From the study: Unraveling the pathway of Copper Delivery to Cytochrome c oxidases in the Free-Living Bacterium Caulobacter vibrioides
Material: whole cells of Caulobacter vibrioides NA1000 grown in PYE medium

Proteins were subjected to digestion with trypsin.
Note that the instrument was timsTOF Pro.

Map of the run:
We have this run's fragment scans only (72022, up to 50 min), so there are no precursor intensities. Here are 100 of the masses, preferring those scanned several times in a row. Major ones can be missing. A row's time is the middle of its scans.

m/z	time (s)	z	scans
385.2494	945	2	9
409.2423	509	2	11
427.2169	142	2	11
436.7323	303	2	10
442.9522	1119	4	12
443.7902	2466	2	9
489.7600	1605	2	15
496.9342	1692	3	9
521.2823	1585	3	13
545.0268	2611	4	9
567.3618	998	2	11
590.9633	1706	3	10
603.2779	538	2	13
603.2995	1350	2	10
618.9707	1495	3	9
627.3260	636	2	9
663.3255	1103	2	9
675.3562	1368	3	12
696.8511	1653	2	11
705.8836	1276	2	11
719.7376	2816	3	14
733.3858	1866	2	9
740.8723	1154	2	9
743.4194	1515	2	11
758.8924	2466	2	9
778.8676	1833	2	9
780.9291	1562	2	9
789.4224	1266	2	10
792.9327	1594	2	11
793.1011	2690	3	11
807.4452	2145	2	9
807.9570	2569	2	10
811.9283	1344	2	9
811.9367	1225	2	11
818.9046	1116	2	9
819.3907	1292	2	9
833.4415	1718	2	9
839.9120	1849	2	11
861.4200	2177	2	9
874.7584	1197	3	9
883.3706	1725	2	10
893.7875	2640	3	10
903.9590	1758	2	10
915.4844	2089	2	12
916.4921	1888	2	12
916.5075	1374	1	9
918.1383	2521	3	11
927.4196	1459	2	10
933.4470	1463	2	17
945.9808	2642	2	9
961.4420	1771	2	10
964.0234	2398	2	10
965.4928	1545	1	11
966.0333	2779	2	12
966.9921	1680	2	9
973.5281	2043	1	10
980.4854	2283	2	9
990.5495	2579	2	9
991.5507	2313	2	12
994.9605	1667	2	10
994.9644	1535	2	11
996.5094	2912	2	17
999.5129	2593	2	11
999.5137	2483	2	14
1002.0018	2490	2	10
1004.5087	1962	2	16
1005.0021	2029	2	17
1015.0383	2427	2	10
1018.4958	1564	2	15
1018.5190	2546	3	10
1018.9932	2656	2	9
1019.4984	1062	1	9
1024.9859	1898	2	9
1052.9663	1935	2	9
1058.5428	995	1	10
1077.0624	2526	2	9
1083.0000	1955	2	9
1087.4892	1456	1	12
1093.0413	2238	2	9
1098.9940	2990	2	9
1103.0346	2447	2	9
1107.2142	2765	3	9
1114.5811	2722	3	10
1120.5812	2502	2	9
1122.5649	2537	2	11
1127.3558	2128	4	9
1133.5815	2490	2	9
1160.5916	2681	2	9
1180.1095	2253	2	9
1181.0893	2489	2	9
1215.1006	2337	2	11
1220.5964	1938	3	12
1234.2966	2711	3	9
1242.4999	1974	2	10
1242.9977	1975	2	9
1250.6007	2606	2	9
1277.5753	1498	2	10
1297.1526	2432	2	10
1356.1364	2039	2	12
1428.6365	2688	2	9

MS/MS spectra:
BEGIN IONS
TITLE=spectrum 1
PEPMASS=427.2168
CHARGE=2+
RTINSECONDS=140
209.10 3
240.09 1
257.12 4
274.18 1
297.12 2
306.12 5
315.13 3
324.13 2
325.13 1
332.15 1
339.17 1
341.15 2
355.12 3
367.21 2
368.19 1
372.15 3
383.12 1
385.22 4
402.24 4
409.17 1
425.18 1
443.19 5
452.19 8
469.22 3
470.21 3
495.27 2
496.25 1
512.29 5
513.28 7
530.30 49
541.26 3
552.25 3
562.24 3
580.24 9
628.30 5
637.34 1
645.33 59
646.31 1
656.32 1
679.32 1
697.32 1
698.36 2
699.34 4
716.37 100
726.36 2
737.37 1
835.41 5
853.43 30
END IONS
Peptide call: HADQQVR, confident, 99%
From: Large ribosomal subunit protein uL1 (rplA, B8H0P3)
Fragment annotation:
* 209.10 = b2
* 257.12 = int(QQ)
* 274.18 = y2
* 306.12 = b3-H2O
* 315.13 = int(ADQ)
* 324.13 = b3
* 372.15 = int(DQQ)
* 385.22 = y3-NH3
* 402.24 = y3
* 443.19 = int(ADQQ)
* 452.19 = b4
* 512.29 = y4-H2O
* 513.28 = y4-NH3
* 530.30 = y4
* 552.25 = a5
* 562.24 = b5-H2O
* 580.24 = b5
* 628.30 = y5-NH3
* 645.33 = y5
* 679.32 = b6
* 698.36 = y6-H2O
* 699.34 = y6-NH3
* 716.37 = y6
* 853.43 = parent

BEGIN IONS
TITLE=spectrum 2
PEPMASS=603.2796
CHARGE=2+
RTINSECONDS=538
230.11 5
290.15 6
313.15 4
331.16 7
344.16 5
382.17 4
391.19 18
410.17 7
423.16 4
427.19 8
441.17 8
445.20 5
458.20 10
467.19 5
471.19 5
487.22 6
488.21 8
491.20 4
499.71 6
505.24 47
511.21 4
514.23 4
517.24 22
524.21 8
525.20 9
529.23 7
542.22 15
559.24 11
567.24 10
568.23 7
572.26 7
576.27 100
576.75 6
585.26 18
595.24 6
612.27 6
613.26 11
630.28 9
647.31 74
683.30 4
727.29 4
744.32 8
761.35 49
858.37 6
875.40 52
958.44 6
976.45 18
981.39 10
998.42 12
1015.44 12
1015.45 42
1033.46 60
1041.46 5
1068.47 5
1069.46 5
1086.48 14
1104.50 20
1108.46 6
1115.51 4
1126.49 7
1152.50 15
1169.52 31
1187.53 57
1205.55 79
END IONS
Peptide call: TAGTNNAANTDR, confident, 99%
From: TonB-dependent outer membrane channel HutA (hutA, A0A0H3CA06)
Fragment annotation:
* 230.11 = b3
* 290.15 = y2
* 313.15 = b4-H2O
* 331.16 = b4
* 344.16 = int(AGTN)
* 391.19 = y3
* 427.19 = b5-H2O
* 445.20 = b5
* 487.22 = y4-H2O
* 488.21 = y4-NH3
* 505.24 = y4
* 517.24 = y10^2+
* 542.22 = b6-NH3
* 559.24 = b6
* 576.27 = y5
* 612.27 = b7-H2O
* 613.26 = b7-NH3
* 630.28 = b7
* 647.31 = y6
* 744.32 = y7-NH3
* 761.35 = y7
* 858.37 = y8-NH3
* 875.40 = y8
* 958.44 = y9-H2O
* 976.45 = y9
* 1015.45 = y10-H2O
* 1033.46 = y10
* 1086.48 = y11-H2O
* 1104.50 = y11
* 1205.55 = parent

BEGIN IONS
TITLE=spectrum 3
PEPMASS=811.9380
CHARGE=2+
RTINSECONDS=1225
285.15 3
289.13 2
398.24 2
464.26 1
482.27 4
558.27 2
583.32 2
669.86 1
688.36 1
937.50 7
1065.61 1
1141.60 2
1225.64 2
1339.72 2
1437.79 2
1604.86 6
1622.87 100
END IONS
Peptide call: GQVLC[Carbamidomethyl]KPGSITPHTK, confident, 99%
From: Elongation factor Tu (tufA, Q99QM0)
Fragment annotation:
* 285.15 = b3
* 398.24 = b4
* 464.26 = y4-H2O
* 482.27 = y4
* 558.27 = b5
* 583.32 = y5
* 669.86 = y12^2+
* 688.36 = b13^2+
* 937.50 = y9
* 1065.61 = y10
* 1141.60 = b11
* 1225.64 = y11
* 1437.79 = y13
* 1622.87 = parent

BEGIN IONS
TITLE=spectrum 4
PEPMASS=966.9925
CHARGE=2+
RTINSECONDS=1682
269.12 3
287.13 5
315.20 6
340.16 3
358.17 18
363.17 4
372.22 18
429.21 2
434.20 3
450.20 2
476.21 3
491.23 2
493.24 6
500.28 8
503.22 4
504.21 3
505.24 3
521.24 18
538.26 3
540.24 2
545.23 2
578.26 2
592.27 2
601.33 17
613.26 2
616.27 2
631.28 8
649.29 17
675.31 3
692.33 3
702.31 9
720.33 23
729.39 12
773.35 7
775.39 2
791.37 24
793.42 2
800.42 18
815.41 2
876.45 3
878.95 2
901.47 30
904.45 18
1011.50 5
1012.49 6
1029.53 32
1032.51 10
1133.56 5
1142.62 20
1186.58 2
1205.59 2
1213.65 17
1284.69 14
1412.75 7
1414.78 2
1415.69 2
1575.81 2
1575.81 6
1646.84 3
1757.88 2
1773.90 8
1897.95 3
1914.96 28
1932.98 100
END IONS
Peptide call: ASQAYQAALQTAQTQGPAK, confident, 99%
From: Conserved hypothetical membrane protein (CCNA_01724, A0A0H3C8N5)
Fragment annotation:
* 269.12 = b3-H2O
* 287.13 = b3
* 315.20 = y3
* 340.16 = b4-H2O
* 358.17 = b4
* 363.17 = int(QAY)
* 372.22 = y4
* 429.21 = int(QTAQ)
* 434.20 = int(AYQA)
* 450.20 = int(SQAY)
* 491.23 = int(QAYQ)
* 493.24 = a5
* 500.28 = y5
* 503.22 = b5-H2O
* 504.21 = b5-NH3
* 521.24 = b5
* 601.33 = y6
* 631.28 = b6-H2O
* 649.29 = b6
* 692.33 = a7
* 720.33 = b7
* 729.39 = y7
* 773.35 = b8-H2O
* 791.37 = b8
* 800.42 = y8
* 815.41 = y16-NH3^2+
* 876.45 = a9
* 878.95 = y17-H2O^2+
* 901.47 = y9
* 904.45 = b9
* 1029.53 = y10
* 1032.51 = b10
* 1133.56 = b11
* 1142.62 = y11
* 1186.58 = b12-H2O
* 1213.65 = y12
* 1284.69 = y13
* 1412.75 = y14
* 1415.69 = b14-H2O
* 1575.81 = y15
* 1646.84 = y16
* 1757.88 = y17-NH3
* 1932.98 = parent

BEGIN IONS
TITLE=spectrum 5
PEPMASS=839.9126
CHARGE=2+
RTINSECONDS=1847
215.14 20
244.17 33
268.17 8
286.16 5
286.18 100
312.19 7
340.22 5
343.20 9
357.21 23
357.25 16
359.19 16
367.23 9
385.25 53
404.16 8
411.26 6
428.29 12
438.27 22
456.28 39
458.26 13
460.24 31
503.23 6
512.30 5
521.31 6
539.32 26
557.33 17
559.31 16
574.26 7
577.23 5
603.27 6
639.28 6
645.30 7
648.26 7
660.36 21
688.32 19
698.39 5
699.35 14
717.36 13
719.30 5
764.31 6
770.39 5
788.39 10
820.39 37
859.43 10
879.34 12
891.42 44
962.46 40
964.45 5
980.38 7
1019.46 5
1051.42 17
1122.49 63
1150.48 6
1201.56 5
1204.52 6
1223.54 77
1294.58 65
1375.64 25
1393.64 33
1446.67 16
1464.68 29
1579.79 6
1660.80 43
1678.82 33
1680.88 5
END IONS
Peptide call: TLAVATC[Carbamidomethyl]AAC[Carbamidomethyl]TVTDPK, confident, 99%
From: TonB-dependent receptor (CCNA_02048, A0A0H3C9P0)
Fragment annotation:
* 215.14 = b2
* 244.17 = y2
* 268.17 = b3-H2O
* 286.18 = b3
* 343.20 = int(AVAT)
* 357.25 = a4
* 359.19 = y3
* 367.23 = b4-H2O
* 385.25 = b4
* 404.16 = int(ATC[Carbamidomethyl]A)
* 428.29 = a5
* 438.27 = b5-H2O
* 456.28 = b5
* 460.24 = y4
* 539.32 = b6-H2O
* 557.33 = b6
* 559.31 = y5
* 603.27 = y11-H2O^2+
* 639.28 = y12-NH3^2+
* 660.36 = y6
* 688.32 = y13-H2O^2+
* 699.35 = b7-H2O
* 717.36 = b7
* 770.39 = b8-H2O
* 788.39 = b8
* 820.39 = y7
* 859.43 = b9
* 891.42 = y8
* 962.46 = y9
* 1019.46 = b10
* 1122.49 = y10
* 1201.56 = b12-H2O
* 1223.54 = y11
* 1294.58 = y12
* 1375.64 = y13-H2O
* 1393.64 = y13
* 1446.67 = y14-H2O
* 1464.68 = y14
* 1678.82 = parent

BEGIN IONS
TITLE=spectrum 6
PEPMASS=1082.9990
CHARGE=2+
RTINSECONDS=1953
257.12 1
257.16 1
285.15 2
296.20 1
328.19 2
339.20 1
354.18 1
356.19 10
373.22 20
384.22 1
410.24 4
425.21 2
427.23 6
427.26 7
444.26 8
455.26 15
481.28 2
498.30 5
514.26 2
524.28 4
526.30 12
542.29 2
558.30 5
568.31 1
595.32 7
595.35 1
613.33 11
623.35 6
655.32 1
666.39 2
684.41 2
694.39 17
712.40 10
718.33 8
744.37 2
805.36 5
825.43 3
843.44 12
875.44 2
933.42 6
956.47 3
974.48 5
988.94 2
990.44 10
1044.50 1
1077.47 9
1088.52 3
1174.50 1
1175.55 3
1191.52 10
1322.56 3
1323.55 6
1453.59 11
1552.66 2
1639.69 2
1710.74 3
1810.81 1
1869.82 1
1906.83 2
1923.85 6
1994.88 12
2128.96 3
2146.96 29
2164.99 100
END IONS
Peptide call: AVAGGVASVMMNSGQSC[Carbamidomethyl]NAPTR, likely, 65%; else AVGGGIASVMMNSGQSC[Carbamidomethyl]NAPTR, unlikely, 35%
The evidence is split between these peptides.
From: Aldehyde dehydrogenase (CCNA_00424, A0A0H3C6U9), if the peptide is right
Fragment annotation, assuming the first:
* 285.15 = int(VAGG)
* 328.19 = a5
* 356.19 = b5
* 373.22 = y3
* 427.23 = y4-NH3
* 427.26 = a6
* 444.26 = y4
* 455.26 = b6
* 498.30 = a7
* 526.30 = b7
* 558.30 = y5
* 595.32 = b8-H2O
* 613.33 = b8
* 694.39 = b9-H2O
* 712.40 = b9
* 718.33 = y6
* 805.36 = y7
* 825.43 = b10-H2O
* 843.44 = b10
* 933.42 = y8
* 956.47 = b11-H2O
* 974.48 = b11
* 988.94 = y20-H2O^2+
* 990.44 = y9
* 1077.47 = y10
* 1088.52 = b12
* 1174.50 = y11-NH3
* 1175.55 = b13
* 1191.52 = y11
* 1322.56 = y12
* 1453.59 = y13
* 1552.66 = y14
* 1639.69 = y15
* 1710.74 = y16
* 1906.83 = y19-NH3
* 1923.85 = y19
* 1994.88 = y20
* 2164.99 = parent

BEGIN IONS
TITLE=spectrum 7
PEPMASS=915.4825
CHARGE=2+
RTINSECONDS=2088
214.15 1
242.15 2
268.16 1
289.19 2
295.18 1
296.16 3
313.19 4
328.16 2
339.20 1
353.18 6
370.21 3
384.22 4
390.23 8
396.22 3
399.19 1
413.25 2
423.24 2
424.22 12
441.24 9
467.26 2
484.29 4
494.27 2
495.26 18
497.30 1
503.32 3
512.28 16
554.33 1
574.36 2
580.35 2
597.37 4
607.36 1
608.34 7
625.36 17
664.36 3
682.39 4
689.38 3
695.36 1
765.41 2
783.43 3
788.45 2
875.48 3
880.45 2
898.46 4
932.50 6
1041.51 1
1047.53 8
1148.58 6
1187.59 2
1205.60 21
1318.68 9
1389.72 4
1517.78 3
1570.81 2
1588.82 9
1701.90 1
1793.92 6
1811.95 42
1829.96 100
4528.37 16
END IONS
Peptide call: QIAGAALGTDGSVDAITAAK, confident, 99%
From: Elongation factor Ts (tsf, B8GWS2)
Fragment annotation:
* 214.15 = a2
* 242.15 = b2
* 289.19 = y3
* 295.18 = b3-H2O
* 296.16 = b3-NH3
* 313.19 = b3
* 353.18 = b4-NH3
* 370.21 = b4
* 390.23 = y4
* 413.25 = a5
* 423.24 = b5-H2O
* 424.22 = b5-NH3
* 441.24 = b5
* 484.29 = a6
* 494.27 = b6-H2O
* 495.26 = b6-NH3
* 503.32 = y5
* 512.28 = b6
* 574.36 = y6
* 597.37 = a7
* 607.36 = b7-H2O
* 608.34 = b7-NH3
* 625.36 = b7
* 682.39 = b8
* 689.38 = y7
* 695.36 = y15^2+
* 783.43 = b9
* 788.45 = y8
* 875.48 = y9
* 880.45 = b10-H2O
* 898.46 = b10
* 932.50 = y10
* 1047.53 = y11
* 1148.58 = y12
* 1187.59 = y13-H2O
* 1205.60 = y13
* 1318.68 = y14
* 1389.72 = y15
* 1517.78 = y17
* 1570.81 = y18-H2O
* 1588.82 = y18
* 1701.90 = y19
* 1829.96 = parent

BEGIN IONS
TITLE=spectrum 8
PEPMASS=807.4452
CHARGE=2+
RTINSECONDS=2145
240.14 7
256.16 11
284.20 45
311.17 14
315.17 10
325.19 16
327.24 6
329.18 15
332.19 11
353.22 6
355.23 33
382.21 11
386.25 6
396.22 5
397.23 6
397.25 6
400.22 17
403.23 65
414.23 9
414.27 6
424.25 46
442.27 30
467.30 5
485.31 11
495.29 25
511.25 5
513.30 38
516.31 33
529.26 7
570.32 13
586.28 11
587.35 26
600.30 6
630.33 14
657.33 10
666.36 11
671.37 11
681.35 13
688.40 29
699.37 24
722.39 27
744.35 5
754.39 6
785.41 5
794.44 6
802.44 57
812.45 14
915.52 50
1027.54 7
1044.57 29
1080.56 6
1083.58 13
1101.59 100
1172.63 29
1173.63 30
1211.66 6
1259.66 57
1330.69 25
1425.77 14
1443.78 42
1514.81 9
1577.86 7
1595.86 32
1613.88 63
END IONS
Peptide call: VALASAGELNTAIANAK, confident, 99%
From: methylmalonate-semialdehyde dehydrogenase (CoA acylating) (iolA, A0A0H3C960)
Fragment annotation:
* 256.16 = int(ALA)
* 284.20 = b3
* 315.17 = y3-NH3
* 327.24 = a4
* 332.19 = y3
* 355.23 = b4
* 400.22 = int(LNTA)
* 403.23 = y4
* 414.27 = a5
* 424.25 = b5-H2O
* 442.27 = b5
* 485.31 = a6
* 495.29 = b6-H2O
* 513.30 = b6
* 516.31 = y5
* 570.32 = b7
* 587.35 = y6
* 630.33 = y13^2+
* 657.33 = y14-NH3^2+
* 671.37 = y7-NH3
* 681.35 = b8-H2O
* 688.40 = y7
* 699.37 = b8
* 722.39 = y15^2+
* 785.41 = y8-NH3
* 794.44 = b9-H2O
* 802.44 = y8
* 812.45 = b9
* 915.52 = y9
* 1027.54 = b11
* 1044.57 = y10
* 1080.56 = b12-H2O
* 1083.58 = y11-H2O
* 1101.59 = y11
* 1172.63 = y12
* 1173.63 = y12 13C
* 1211.66 = b13
* 1259.66 = y13
* 1330.69 = y14
* 1425.77 = y15-H2O
* 1443.78 = y15
* 1514.81 = y16
* 1613.88 = parent

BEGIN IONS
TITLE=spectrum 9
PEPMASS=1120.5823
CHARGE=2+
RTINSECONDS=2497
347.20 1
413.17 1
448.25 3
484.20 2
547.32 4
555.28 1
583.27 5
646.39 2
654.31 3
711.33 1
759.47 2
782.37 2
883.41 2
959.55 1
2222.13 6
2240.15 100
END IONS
Peptide call: APEADVAGATGANGVAELVVTATR, confident, 99%
From: Vitamin B12 receptor (CCNA_01826, A0A0H3C7I0)
Fragment annotation:
* 347.20 = y3
* 413.17 = int(PEAD)
* 448.25 = y4
* 484.20 = b5
* 547.32 = y5
* 555.28 = a6
* 583.27 = b6
* 646.39 = y6
* 654.31 = b7
* 711.33 = b8
* 759.47 = y7
* 782.37 = b9
* 883.41 = b10
* 959.55 = y9
* 2240.15 = parent

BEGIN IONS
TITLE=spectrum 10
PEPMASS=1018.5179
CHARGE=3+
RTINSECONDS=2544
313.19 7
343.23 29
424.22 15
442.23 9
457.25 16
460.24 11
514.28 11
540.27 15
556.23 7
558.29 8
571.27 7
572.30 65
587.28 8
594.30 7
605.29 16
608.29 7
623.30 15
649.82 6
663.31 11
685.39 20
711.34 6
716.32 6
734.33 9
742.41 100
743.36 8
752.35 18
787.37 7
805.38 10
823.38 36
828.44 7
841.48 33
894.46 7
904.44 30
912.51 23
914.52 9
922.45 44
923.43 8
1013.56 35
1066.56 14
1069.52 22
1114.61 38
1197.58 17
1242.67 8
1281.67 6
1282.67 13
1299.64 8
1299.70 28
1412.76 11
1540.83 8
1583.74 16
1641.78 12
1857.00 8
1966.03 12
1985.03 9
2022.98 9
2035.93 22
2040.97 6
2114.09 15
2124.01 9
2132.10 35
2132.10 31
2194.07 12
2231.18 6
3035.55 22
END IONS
Peptide call: SGTLTYEAVFQTTNAGLGQTTAVGIGGDPVK, confident, 99%
From: Succinate--CoA ligase [ADP-forming] subunit alpha (sucD, A0A0H3C3C4)
Fragment annotation:
* 343.23 = y3
* 442.23 = b5-H2O
* 460.24 = b5
* 572.30 = y6
* 605.29 = b6-H2O
* 623.30 = b6
* 685.39 = y7
* 734.33 = b7-H2O
* 742.41 = y8
* 752.35 = b7
* 805.38 = b8-H2O
* 823.38 = b8
* 841.48 = y9
* 894.46 = a9
* 904.44 = b9-H2O
* 912.51 = y10
* 922.45 = b9
* 1013.56 = y11
* 1066.56 = y22^2+
* 1069.52 = b10
* 1114.61 = y12
* 1197.58 = b11
* 1242.67 = y13
* 1281.67 = y14-H2O
* 1282.67 = y14-NH3
* 1299.70 = y14
* 1412.76 = y15
* 1540.83 = y17
* 1641.78 = b16
* 1857.00 = y20
* 1985.03 = y21
* 2022.98 = b20-H2O
* 2040.97 = b20
* 2114.09 = y22-H2O
* 2124.01 = b21-H2O
* 2132.10 = y22
* 2231.18 = y23

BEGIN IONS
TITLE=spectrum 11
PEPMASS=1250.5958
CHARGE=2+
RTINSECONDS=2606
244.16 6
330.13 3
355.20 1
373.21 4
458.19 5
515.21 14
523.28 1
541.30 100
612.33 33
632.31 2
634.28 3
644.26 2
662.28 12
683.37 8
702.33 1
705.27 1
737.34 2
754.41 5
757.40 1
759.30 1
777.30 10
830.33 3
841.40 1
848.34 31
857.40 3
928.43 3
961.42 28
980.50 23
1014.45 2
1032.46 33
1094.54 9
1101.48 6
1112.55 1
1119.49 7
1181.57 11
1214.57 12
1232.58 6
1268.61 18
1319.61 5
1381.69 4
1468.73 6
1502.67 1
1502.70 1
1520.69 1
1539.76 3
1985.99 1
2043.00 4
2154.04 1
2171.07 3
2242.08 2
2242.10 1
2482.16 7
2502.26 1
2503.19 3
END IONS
Peptide call: [Acetyl]-TDAQGFDALASLSSNPEAAAPAEPK, confident, 99%
From: Small ribosomal subunit protein uS9 (rpsI, B8H554)
Fragment annotation:
* 244.16 = y2
* 330.13 = b3
* 355.20 = y3-H2O
* 373.21 = y3
* 458.19 = b4
* 515.21 = b5
* 523.28 = y5-H2O
* 541.30 = y5
* 612.33 = y6
* 634.28 = a6
* 644.26 = b6-H2O
* 662.28 = b6
* 683.37 = y7
* 754.41 = y8
* 759.30 = b7-H2O
* 777.30 = b7
* 830.33 = b8-H2O
* 848.34 = b8
* 961.42 = b9
* 980.50 = y10
* 1014.45 = b10-H2O
* 1032.46 = b10
* 1094.54 = y11
* 1101.48 = b11-H2O
* 1112.55 = y23-H2O^2+
* 1119.49 = b11
* 1181.57 = y12
* 1214.57 = b12-H2O
* 1232.58 = b12
* 1268.61 = y13
* 1319.61 = b13
* 1381.69 = y14
* 1468.73 = y15
* 1502.67 = b15-H2O
* 1520.69 = b15
* 1539.76 = y16
* 1985.99 = y20
* 2043.00 = y21
* 2154.04 = y22-NH3
* 2171.07 = y22
* 2242.10 = y23

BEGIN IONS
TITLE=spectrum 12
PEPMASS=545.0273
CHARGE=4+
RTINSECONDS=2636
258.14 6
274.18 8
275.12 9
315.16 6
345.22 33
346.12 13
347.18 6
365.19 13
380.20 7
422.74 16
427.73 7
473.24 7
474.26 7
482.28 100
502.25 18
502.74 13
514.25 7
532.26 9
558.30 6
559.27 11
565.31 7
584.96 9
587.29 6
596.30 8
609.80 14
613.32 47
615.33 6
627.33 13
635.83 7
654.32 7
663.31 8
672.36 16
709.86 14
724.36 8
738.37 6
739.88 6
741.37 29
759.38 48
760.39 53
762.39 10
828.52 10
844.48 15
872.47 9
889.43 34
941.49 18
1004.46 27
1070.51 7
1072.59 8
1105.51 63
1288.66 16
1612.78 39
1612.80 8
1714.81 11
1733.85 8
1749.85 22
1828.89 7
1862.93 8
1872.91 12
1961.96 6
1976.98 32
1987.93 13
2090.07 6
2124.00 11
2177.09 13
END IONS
Peptide call: SLNLHHGLSITDEFMHAVR, confident, 99%
From: Ribonucleoside-diphosphate reductase (CCNA_03607, A0A0H3CC10)
Fragment annotation:
* 274.18 = y2
* 275.12 = int(HH)
* 315.16 = b3
* 345.22 = y3
* 346.12 = int(TDE)
* 365.19 = int(NLH)
* 380.20 = b7^2+
* 427.73 = b8-H2O^2+
* 473.24 = b13^3+
* 482.28 = y4
* 502.25 = int(NLHH)
* 502.74 = y8^2+
* 565.31 = b5
* 596.30 = y5-NH3
* 609.80 = y10^2+
* 613.32 = y5
* 635.83 = b12-H2O^2+
* 709.86 = y12^2+
* 738.37 = y13^2+
* 741.37 = b7-H2O
* 759.38 = b7
* 760.39 = y6
* 844.48 = a8
* 872.47 = b8
* 889.43 = y7
* 941.49 = b9-H2O
* 1004.46 = y8
* 1072.59 = b10
* 1105.51 = y9
* 1288.66 = b12
* 1612.78 = y14
* 1749.85 = y15
* 1862.93 = y16
* 1976.98 = y17
* 2090.07 = y18
* 2177.09 = parent

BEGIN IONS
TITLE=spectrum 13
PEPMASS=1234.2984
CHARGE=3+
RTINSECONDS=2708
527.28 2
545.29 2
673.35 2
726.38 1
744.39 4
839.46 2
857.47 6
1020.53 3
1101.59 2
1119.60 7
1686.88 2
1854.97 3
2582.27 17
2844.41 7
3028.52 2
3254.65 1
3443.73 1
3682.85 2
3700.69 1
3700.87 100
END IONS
Peptide call: GSITSVQAIYVPADDLTDPAPATSFAHLDATTVLSR, probable, 90%
From: ATP synthase subunit beta (atpD, Q9A2V9)
Fragment annotation:
* 527.28 = b6-H2O
* 545.29 = b6
* 673.35 = b7
* 726.38 = b8-H2O
* 744.39 = b8
* 839.46 = b9-H2O
* 857.47 = b9
* 1020.53 = b10
* 1101.59 = b11-H2O
* 1119.60 = b11
* 1686.88 = y16
* 1854.97 = y18
* 2582.27 = y25
* 2844.41 = y27
* 3028.52 = y29
* 3443.73 = y33
* 3700.87 = parent

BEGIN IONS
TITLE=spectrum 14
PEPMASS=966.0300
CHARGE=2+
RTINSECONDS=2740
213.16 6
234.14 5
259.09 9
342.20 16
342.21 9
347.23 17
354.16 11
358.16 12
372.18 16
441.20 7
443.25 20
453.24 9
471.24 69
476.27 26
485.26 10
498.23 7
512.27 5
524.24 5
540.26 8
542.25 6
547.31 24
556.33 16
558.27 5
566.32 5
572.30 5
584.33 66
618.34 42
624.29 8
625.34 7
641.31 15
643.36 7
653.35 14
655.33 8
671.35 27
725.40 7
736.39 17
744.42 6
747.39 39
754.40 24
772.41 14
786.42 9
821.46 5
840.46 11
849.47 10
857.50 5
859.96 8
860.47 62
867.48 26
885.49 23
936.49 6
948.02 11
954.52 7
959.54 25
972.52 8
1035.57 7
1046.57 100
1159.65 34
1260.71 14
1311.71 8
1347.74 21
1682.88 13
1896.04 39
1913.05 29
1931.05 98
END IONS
Peptide call: LVEELSTLSVLEAAELSK, confident, 99%
From: Large ribosomal subunit protein bL12 (rplL, B8GZW2)
Fragment annotation:
* 213.16 = b2
* 234.14 = y2
* 259.09 = int(EE)
* 342.20 = b3
* 347.23 = y3
* 354.16 = int(EEL-H2O)
* 358.16 = int(VEE)
* 372.18 = int(EEL)
* 443.25 = a4
* 453.24 = b4-H2O
* 471.24 = b4
* 476.27 = y4
* 547.31 = y5
* 556.33 = a5
* 566.32 = b5-H2O
* 584.33 = b5
* 618.34 = y6
* 643.36 = a6
* 653.35 = b6-H2O
* 671.35 = b6
* 747.39 = y7
* 754.40 = b7-H2O
* 772.41 = b7
* 786.42 = y15-H2O^2+
* 857.50 = a8
* 859.96 = y16^2+
* 860.47 = y8
* 867.48 = b8-H2O
* 885.49 = b8
* 954.52 = b9-H2O
* 959.54 = y9
* 972.52 = b9
* 1046.57 = y10
* 1159.65 = y11
* 1260.71 = y12
* 1347.74 = y13
* 1931.05 = parent

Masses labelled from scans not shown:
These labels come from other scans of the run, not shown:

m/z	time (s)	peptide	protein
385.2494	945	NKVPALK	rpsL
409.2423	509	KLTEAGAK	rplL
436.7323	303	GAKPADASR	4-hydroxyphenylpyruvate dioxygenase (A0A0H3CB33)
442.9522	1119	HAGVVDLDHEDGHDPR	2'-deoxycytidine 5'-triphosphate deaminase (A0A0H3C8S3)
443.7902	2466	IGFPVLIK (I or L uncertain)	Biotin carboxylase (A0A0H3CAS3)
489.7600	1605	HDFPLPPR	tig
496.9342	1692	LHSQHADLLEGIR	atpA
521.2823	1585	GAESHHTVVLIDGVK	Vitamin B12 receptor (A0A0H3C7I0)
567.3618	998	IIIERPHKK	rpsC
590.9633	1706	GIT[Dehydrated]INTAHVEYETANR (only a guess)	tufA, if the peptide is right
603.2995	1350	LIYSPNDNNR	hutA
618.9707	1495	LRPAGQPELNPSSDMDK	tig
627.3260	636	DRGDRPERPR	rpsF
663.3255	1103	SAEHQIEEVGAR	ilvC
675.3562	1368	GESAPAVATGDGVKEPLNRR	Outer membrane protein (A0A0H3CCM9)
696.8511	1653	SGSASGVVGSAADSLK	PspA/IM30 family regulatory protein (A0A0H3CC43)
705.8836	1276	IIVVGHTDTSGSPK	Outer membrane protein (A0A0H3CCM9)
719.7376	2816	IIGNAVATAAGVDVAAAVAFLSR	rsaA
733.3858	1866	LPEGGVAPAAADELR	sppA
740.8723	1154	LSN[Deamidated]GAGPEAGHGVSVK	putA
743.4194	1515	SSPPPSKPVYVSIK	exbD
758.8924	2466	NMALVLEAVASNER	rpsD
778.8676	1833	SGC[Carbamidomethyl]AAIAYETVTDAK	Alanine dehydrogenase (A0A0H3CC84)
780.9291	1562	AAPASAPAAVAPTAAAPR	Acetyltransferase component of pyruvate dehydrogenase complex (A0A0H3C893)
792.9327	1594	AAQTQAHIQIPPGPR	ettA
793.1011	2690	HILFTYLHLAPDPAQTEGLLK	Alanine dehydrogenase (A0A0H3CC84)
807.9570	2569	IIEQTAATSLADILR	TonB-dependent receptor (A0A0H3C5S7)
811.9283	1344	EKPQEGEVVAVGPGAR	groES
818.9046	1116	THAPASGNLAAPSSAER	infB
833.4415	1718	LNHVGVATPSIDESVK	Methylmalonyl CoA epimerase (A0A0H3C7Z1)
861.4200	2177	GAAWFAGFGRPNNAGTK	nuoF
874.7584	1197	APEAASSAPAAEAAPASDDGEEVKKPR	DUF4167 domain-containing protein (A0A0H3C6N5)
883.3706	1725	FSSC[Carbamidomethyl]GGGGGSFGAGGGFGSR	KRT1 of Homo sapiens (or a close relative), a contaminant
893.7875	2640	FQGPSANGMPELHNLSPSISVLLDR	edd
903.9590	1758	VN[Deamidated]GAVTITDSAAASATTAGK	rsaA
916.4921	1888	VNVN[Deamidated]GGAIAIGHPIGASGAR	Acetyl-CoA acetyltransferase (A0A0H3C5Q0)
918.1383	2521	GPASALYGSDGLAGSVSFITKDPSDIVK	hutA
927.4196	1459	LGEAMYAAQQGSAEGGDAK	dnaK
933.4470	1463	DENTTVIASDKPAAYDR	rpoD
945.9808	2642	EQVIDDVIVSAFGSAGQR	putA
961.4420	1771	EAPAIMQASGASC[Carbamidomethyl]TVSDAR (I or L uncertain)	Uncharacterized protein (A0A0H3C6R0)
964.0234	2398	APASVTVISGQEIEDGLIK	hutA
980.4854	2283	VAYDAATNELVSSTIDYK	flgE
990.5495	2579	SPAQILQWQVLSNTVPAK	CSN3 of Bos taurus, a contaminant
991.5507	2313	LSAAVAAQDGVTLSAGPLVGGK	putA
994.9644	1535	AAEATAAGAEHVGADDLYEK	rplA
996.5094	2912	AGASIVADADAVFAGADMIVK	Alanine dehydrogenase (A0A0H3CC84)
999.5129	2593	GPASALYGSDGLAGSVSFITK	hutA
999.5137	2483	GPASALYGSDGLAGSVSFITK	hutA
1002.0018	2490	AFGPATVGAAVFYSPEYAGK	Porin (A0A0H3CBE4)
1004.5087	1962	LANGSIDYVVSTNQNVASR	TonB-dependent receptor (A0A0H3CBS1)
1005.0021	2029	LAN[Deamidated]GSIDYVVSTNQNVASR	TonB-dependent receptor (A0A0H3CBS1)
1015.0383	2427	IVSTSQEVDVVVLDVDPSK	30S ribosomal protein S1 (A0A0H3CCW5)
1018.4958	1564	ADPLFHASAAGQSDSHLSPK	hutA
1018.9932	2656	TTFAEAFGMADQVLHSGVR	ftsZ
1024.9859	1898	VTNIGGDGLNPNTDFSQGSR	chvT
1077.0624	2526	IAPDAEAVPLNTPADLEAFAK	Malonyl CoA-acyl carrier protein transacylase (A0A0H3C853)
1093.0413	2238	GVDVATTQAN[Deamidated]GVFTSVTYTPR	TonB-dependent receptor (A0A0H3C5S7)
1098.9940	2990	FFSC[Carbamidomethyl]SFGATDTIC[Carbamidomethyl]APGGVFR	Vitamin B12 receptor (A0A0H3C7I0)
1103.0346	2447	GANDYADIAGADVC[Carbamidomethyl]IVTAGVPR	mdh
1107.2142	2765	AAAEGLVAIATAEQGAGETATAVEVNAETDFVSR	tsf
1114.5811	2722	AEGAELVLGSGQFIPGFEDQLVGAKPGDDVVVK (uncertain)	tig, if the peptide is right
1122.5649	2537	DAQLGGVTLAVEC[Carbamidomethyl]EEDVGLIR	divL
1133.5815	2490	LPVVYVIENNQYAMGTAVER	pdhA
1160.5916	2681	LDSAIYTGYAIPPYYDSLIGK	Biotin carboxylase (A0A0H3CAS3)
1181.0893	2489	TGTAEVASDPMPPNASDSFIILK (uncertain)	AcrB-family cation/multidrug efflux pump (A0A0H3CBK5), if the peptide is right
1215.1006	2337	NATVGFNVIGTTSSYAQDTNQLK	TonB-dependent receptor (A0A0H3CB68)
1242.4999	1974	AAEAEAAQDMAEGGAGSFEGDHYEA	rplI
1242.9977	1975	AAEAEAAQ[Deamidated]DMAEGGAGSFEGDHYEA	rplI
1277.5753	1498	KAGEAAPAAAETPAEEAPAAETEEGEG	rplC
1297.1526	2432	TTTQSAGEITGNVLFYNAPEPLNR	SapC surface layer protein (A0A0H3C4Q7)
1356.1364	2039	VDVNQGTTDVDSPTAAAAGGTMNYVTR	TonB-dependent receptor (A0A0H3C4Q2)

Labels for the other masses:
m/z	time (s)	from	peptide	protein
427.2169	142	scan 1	HADQQVR	rplA
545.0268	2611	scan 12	SLNLHHGLSITDEFMHAVR	Ribonucleoside-diphosphate reductase (A0A0H3CC10)
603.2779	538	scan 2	TAGTNNAANTDR	hutA
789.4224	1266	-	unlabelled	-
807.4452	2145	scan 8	VALASAGELNTAIANAK	iolA
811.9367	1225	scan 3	GQVLC[Carbamidomethyl]KPGSITPHTK	tufA
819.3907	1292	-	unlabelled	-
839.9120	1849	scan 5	TLAVATC[Carbamidomethyl]AAC[Carbamidomethyl]TVTDPK	TonB-dependent receptor (A0A0H3C9P0)
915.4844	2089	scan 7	QIAGAALGTDGSVDAITAAK	tsf
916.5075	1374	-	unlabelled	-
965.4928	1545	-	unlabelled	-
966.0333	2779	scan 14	LVEELSTLSVLEAAELSK	rplL
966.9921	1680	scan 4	ASQAYQAALQTAQTQGPAK	Conserved hypothetical membrane protein (A0A0H3C8N5)
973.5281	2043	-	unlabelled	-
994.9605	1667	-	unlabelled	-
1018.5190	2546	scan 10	SGTLTYEAVFQTTNAGLGQTTAVGIGGDPVK	sucD
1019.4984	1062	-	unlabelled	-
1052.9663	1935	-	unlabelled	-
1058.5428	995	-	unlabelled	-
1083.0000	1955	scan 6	AVAGGVASVMMNSGQSC[Carbamidomethyl]NAPTR (uncertain)	Aldehyde dehydrogenase (A0A0H3C6U9), if the peptide is right
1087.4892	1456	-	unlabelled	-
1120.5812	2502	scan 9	APEADVAGATGANGVAELVVTATR	Vitamin B12 receptor (A0A0H3C7I0)
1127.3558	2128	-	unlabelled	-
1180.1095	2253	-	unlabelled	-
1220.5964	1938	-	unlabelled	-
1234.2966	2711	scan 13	GSITSVQAIYVPADDLTDPAPATSFAHLDATTVLSR	atpD
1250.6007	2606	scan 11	[Acetyl]-TDAQGFDALASLSSNPEAAAPAEPK	rpsI
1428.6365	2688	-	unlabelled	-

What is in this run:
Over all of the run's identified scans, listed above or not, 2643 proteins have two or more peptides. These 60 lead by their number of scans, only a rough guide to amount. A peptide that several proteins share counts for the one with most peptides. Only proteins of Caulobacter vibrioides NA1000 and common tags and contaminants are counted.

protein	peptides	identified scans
TonB-dependent outer membrane channel HutA (hutA, A0A0H3CA06)	115	441
TonB-dependent outer membrane receptor ChvT (chvT, A0A0H3CCA6)	122	413
Vitamin B12 receptor (CCNA_01826, A0A0H3C7I0)	89	409
Alanine dehydrogenase (CCNA_03689, A0A0H3CC84)	63	370
DNA-directed RNA polymerase subunit beta' (rpoC, Q9AAU1)	115	345
Elongation factor Tu (tufA, Q99QM0)	56	338
DNA-directed RNA polymerase subunit beta (rpoB, B8GZW7)	119	326
TonB-dependent receptor (CCNA_02910, A0A0H3CBS1)	97	322
TonB-dependent receptor (CCNA_00210, A0A0H3C4Q2)	87	301
Bifunctional protein PutA (putA, A0A0H3C5Q1)	105	298
S-layer protein (rsaA, P35828)	22	262
Elongation factor G (fusA, B8H414)	78	250
Chaperonin GroEL (groEL, B8H163)	73	248
NAD-specific glutamate dehydrogenase GdhZ (gdhZ, A0A0H3C571)	97	236
TonB-dependent receptor (CCNA_00028, A0A0H3C5S7)	76	226
Pyruvate, phosphate dikinase (CCNA_01538, A0A0H3C7L8)	68	211
TonB-dependent receptor (CCNA_03023, A0A0H3CAJ6)	62	207
Chaperone protein DnaK (dnaK, P20442)	62	204
TonB-dependent receptor (CCNA_03248, A0A0H3CB68)	71	199
30S ribosomal protein S1 (CCNA_03702, A0A0H3CCW5)	69	191
2-oxoglutarate dehydrogenase E1 component (sucA, A0A0H3C4B5)	76	190
ATP synthase subunit beta (atpD, Q9A2V9)	62	190
Keratin, type II cytoskeletal 1 (KRT1, P04264, Homo sapiens), a common contaminant	61	186
TonB-dependent receptor (CCNA_02048, A0A0H3C9P0)	63	184
Isocitrate dehydrogenase [NADP] (CCNA_02607, A0A0H3C9I5)	44	180
M16 family peptidase (CCNA_02661, A0A0H3CB39)	54	177
Glutamine synthetase (glnA, A0A0H3C9D7)	44	170
Polyribonucleotide nucleotidyltransferase (pnp, B8GWZ0)	58	169
4-hydroxyphenylpyruvate dioxygenase (CCNA_02616, A0A0H3CB33)	49	164
ATP synthase subunit alpha (atpA, B8H5I2)	56	163
Catalase-peroxidase (katG, O31066)	54	161
Succinate--CoA ligase [ADP-forming] subunit beta (sucC, B8GYZ1)	49	159
Beta-barrel porin type 2 (CCNA_00162, A0A0H3C3X1)	46	159
Trigger factor (tig, B8GX17)	44	158
Dihydrolipoyl dehydrogenase (CCNA_00346, A0A0H3C3C8)	49	148
2-oxoacid ferredoxin oxidoreductase Vor (vor, A0A0H3CCR2)	59	147
Outer membrane protein (CCNA_03609, A0A0H3CCM9)	37	147
TonB-dependent outer membrane receptor (CCNA_01155, A0A0H3C8S1)	64	146
TonB-dependent outer membrane receptor (CCNA_01034, A0A0H3C8G9)	50	143
Ribonuclease E (rne, A0A0H3CAR6)	59	141
Translation initiation factor IF-2 (infB, Q9AC25)	54	141
Autotransporter protein (CCNA_00290, A0A0H3C5K7)	48	140
Elongation factor Ts (tsf, B8GWS2)	44	140
Enolase (eno, B8GW68)	43	137
Acetyl-CoA acetyltransferase (CCNA_00544, A0A0H3C5Q0)	35	137
Citrate synthase (CCNA_01983, A0A0H3C985)	43	131
OAR protein (CCNA_00974, A0A0H3C6X0)	54	128
Uncharacterized protein (CCNA_00398, A0A0H3C6R0)	33	126
Large ribosomal subunit protein uL2 (rplB, B8H4D7)	32	126
Aconitate hydratase (acnA, A0A0H3CE29)	52	125
TonB-dependent outer membrane receptor (CCNA_01738, A0A0H3C848)	48	125
Adenosylhomocysteinase (ahcY, Q9ABH0)	44	125
Succinate--CoA ligase [ADP-forming] subunit alpha (sucD, A0A0H3C3C4)	22	122
Intermediate filament-like cell shape determinant creS (creS, A0A0H3CD98)	46	121
Methionine adenosyltransferase (metK, A0A0H3C5U2)	35	121
Albumin (ALB, P02769, Bos taurus), a common contaminant	49	119
Multifunctional fatty acid oxidation complex subunit alpha FadJ (CCNA_00074, A0A0H3C4F3)	39	119
Protein translocase subunit SecA (secA, B8H392)	58	118
Alanine--tRNA ligase (alaS, Q9A5C1)	53	117
Outer membrane protein assembly factor BamA (bamA, A0A0H3C9L0)	50	116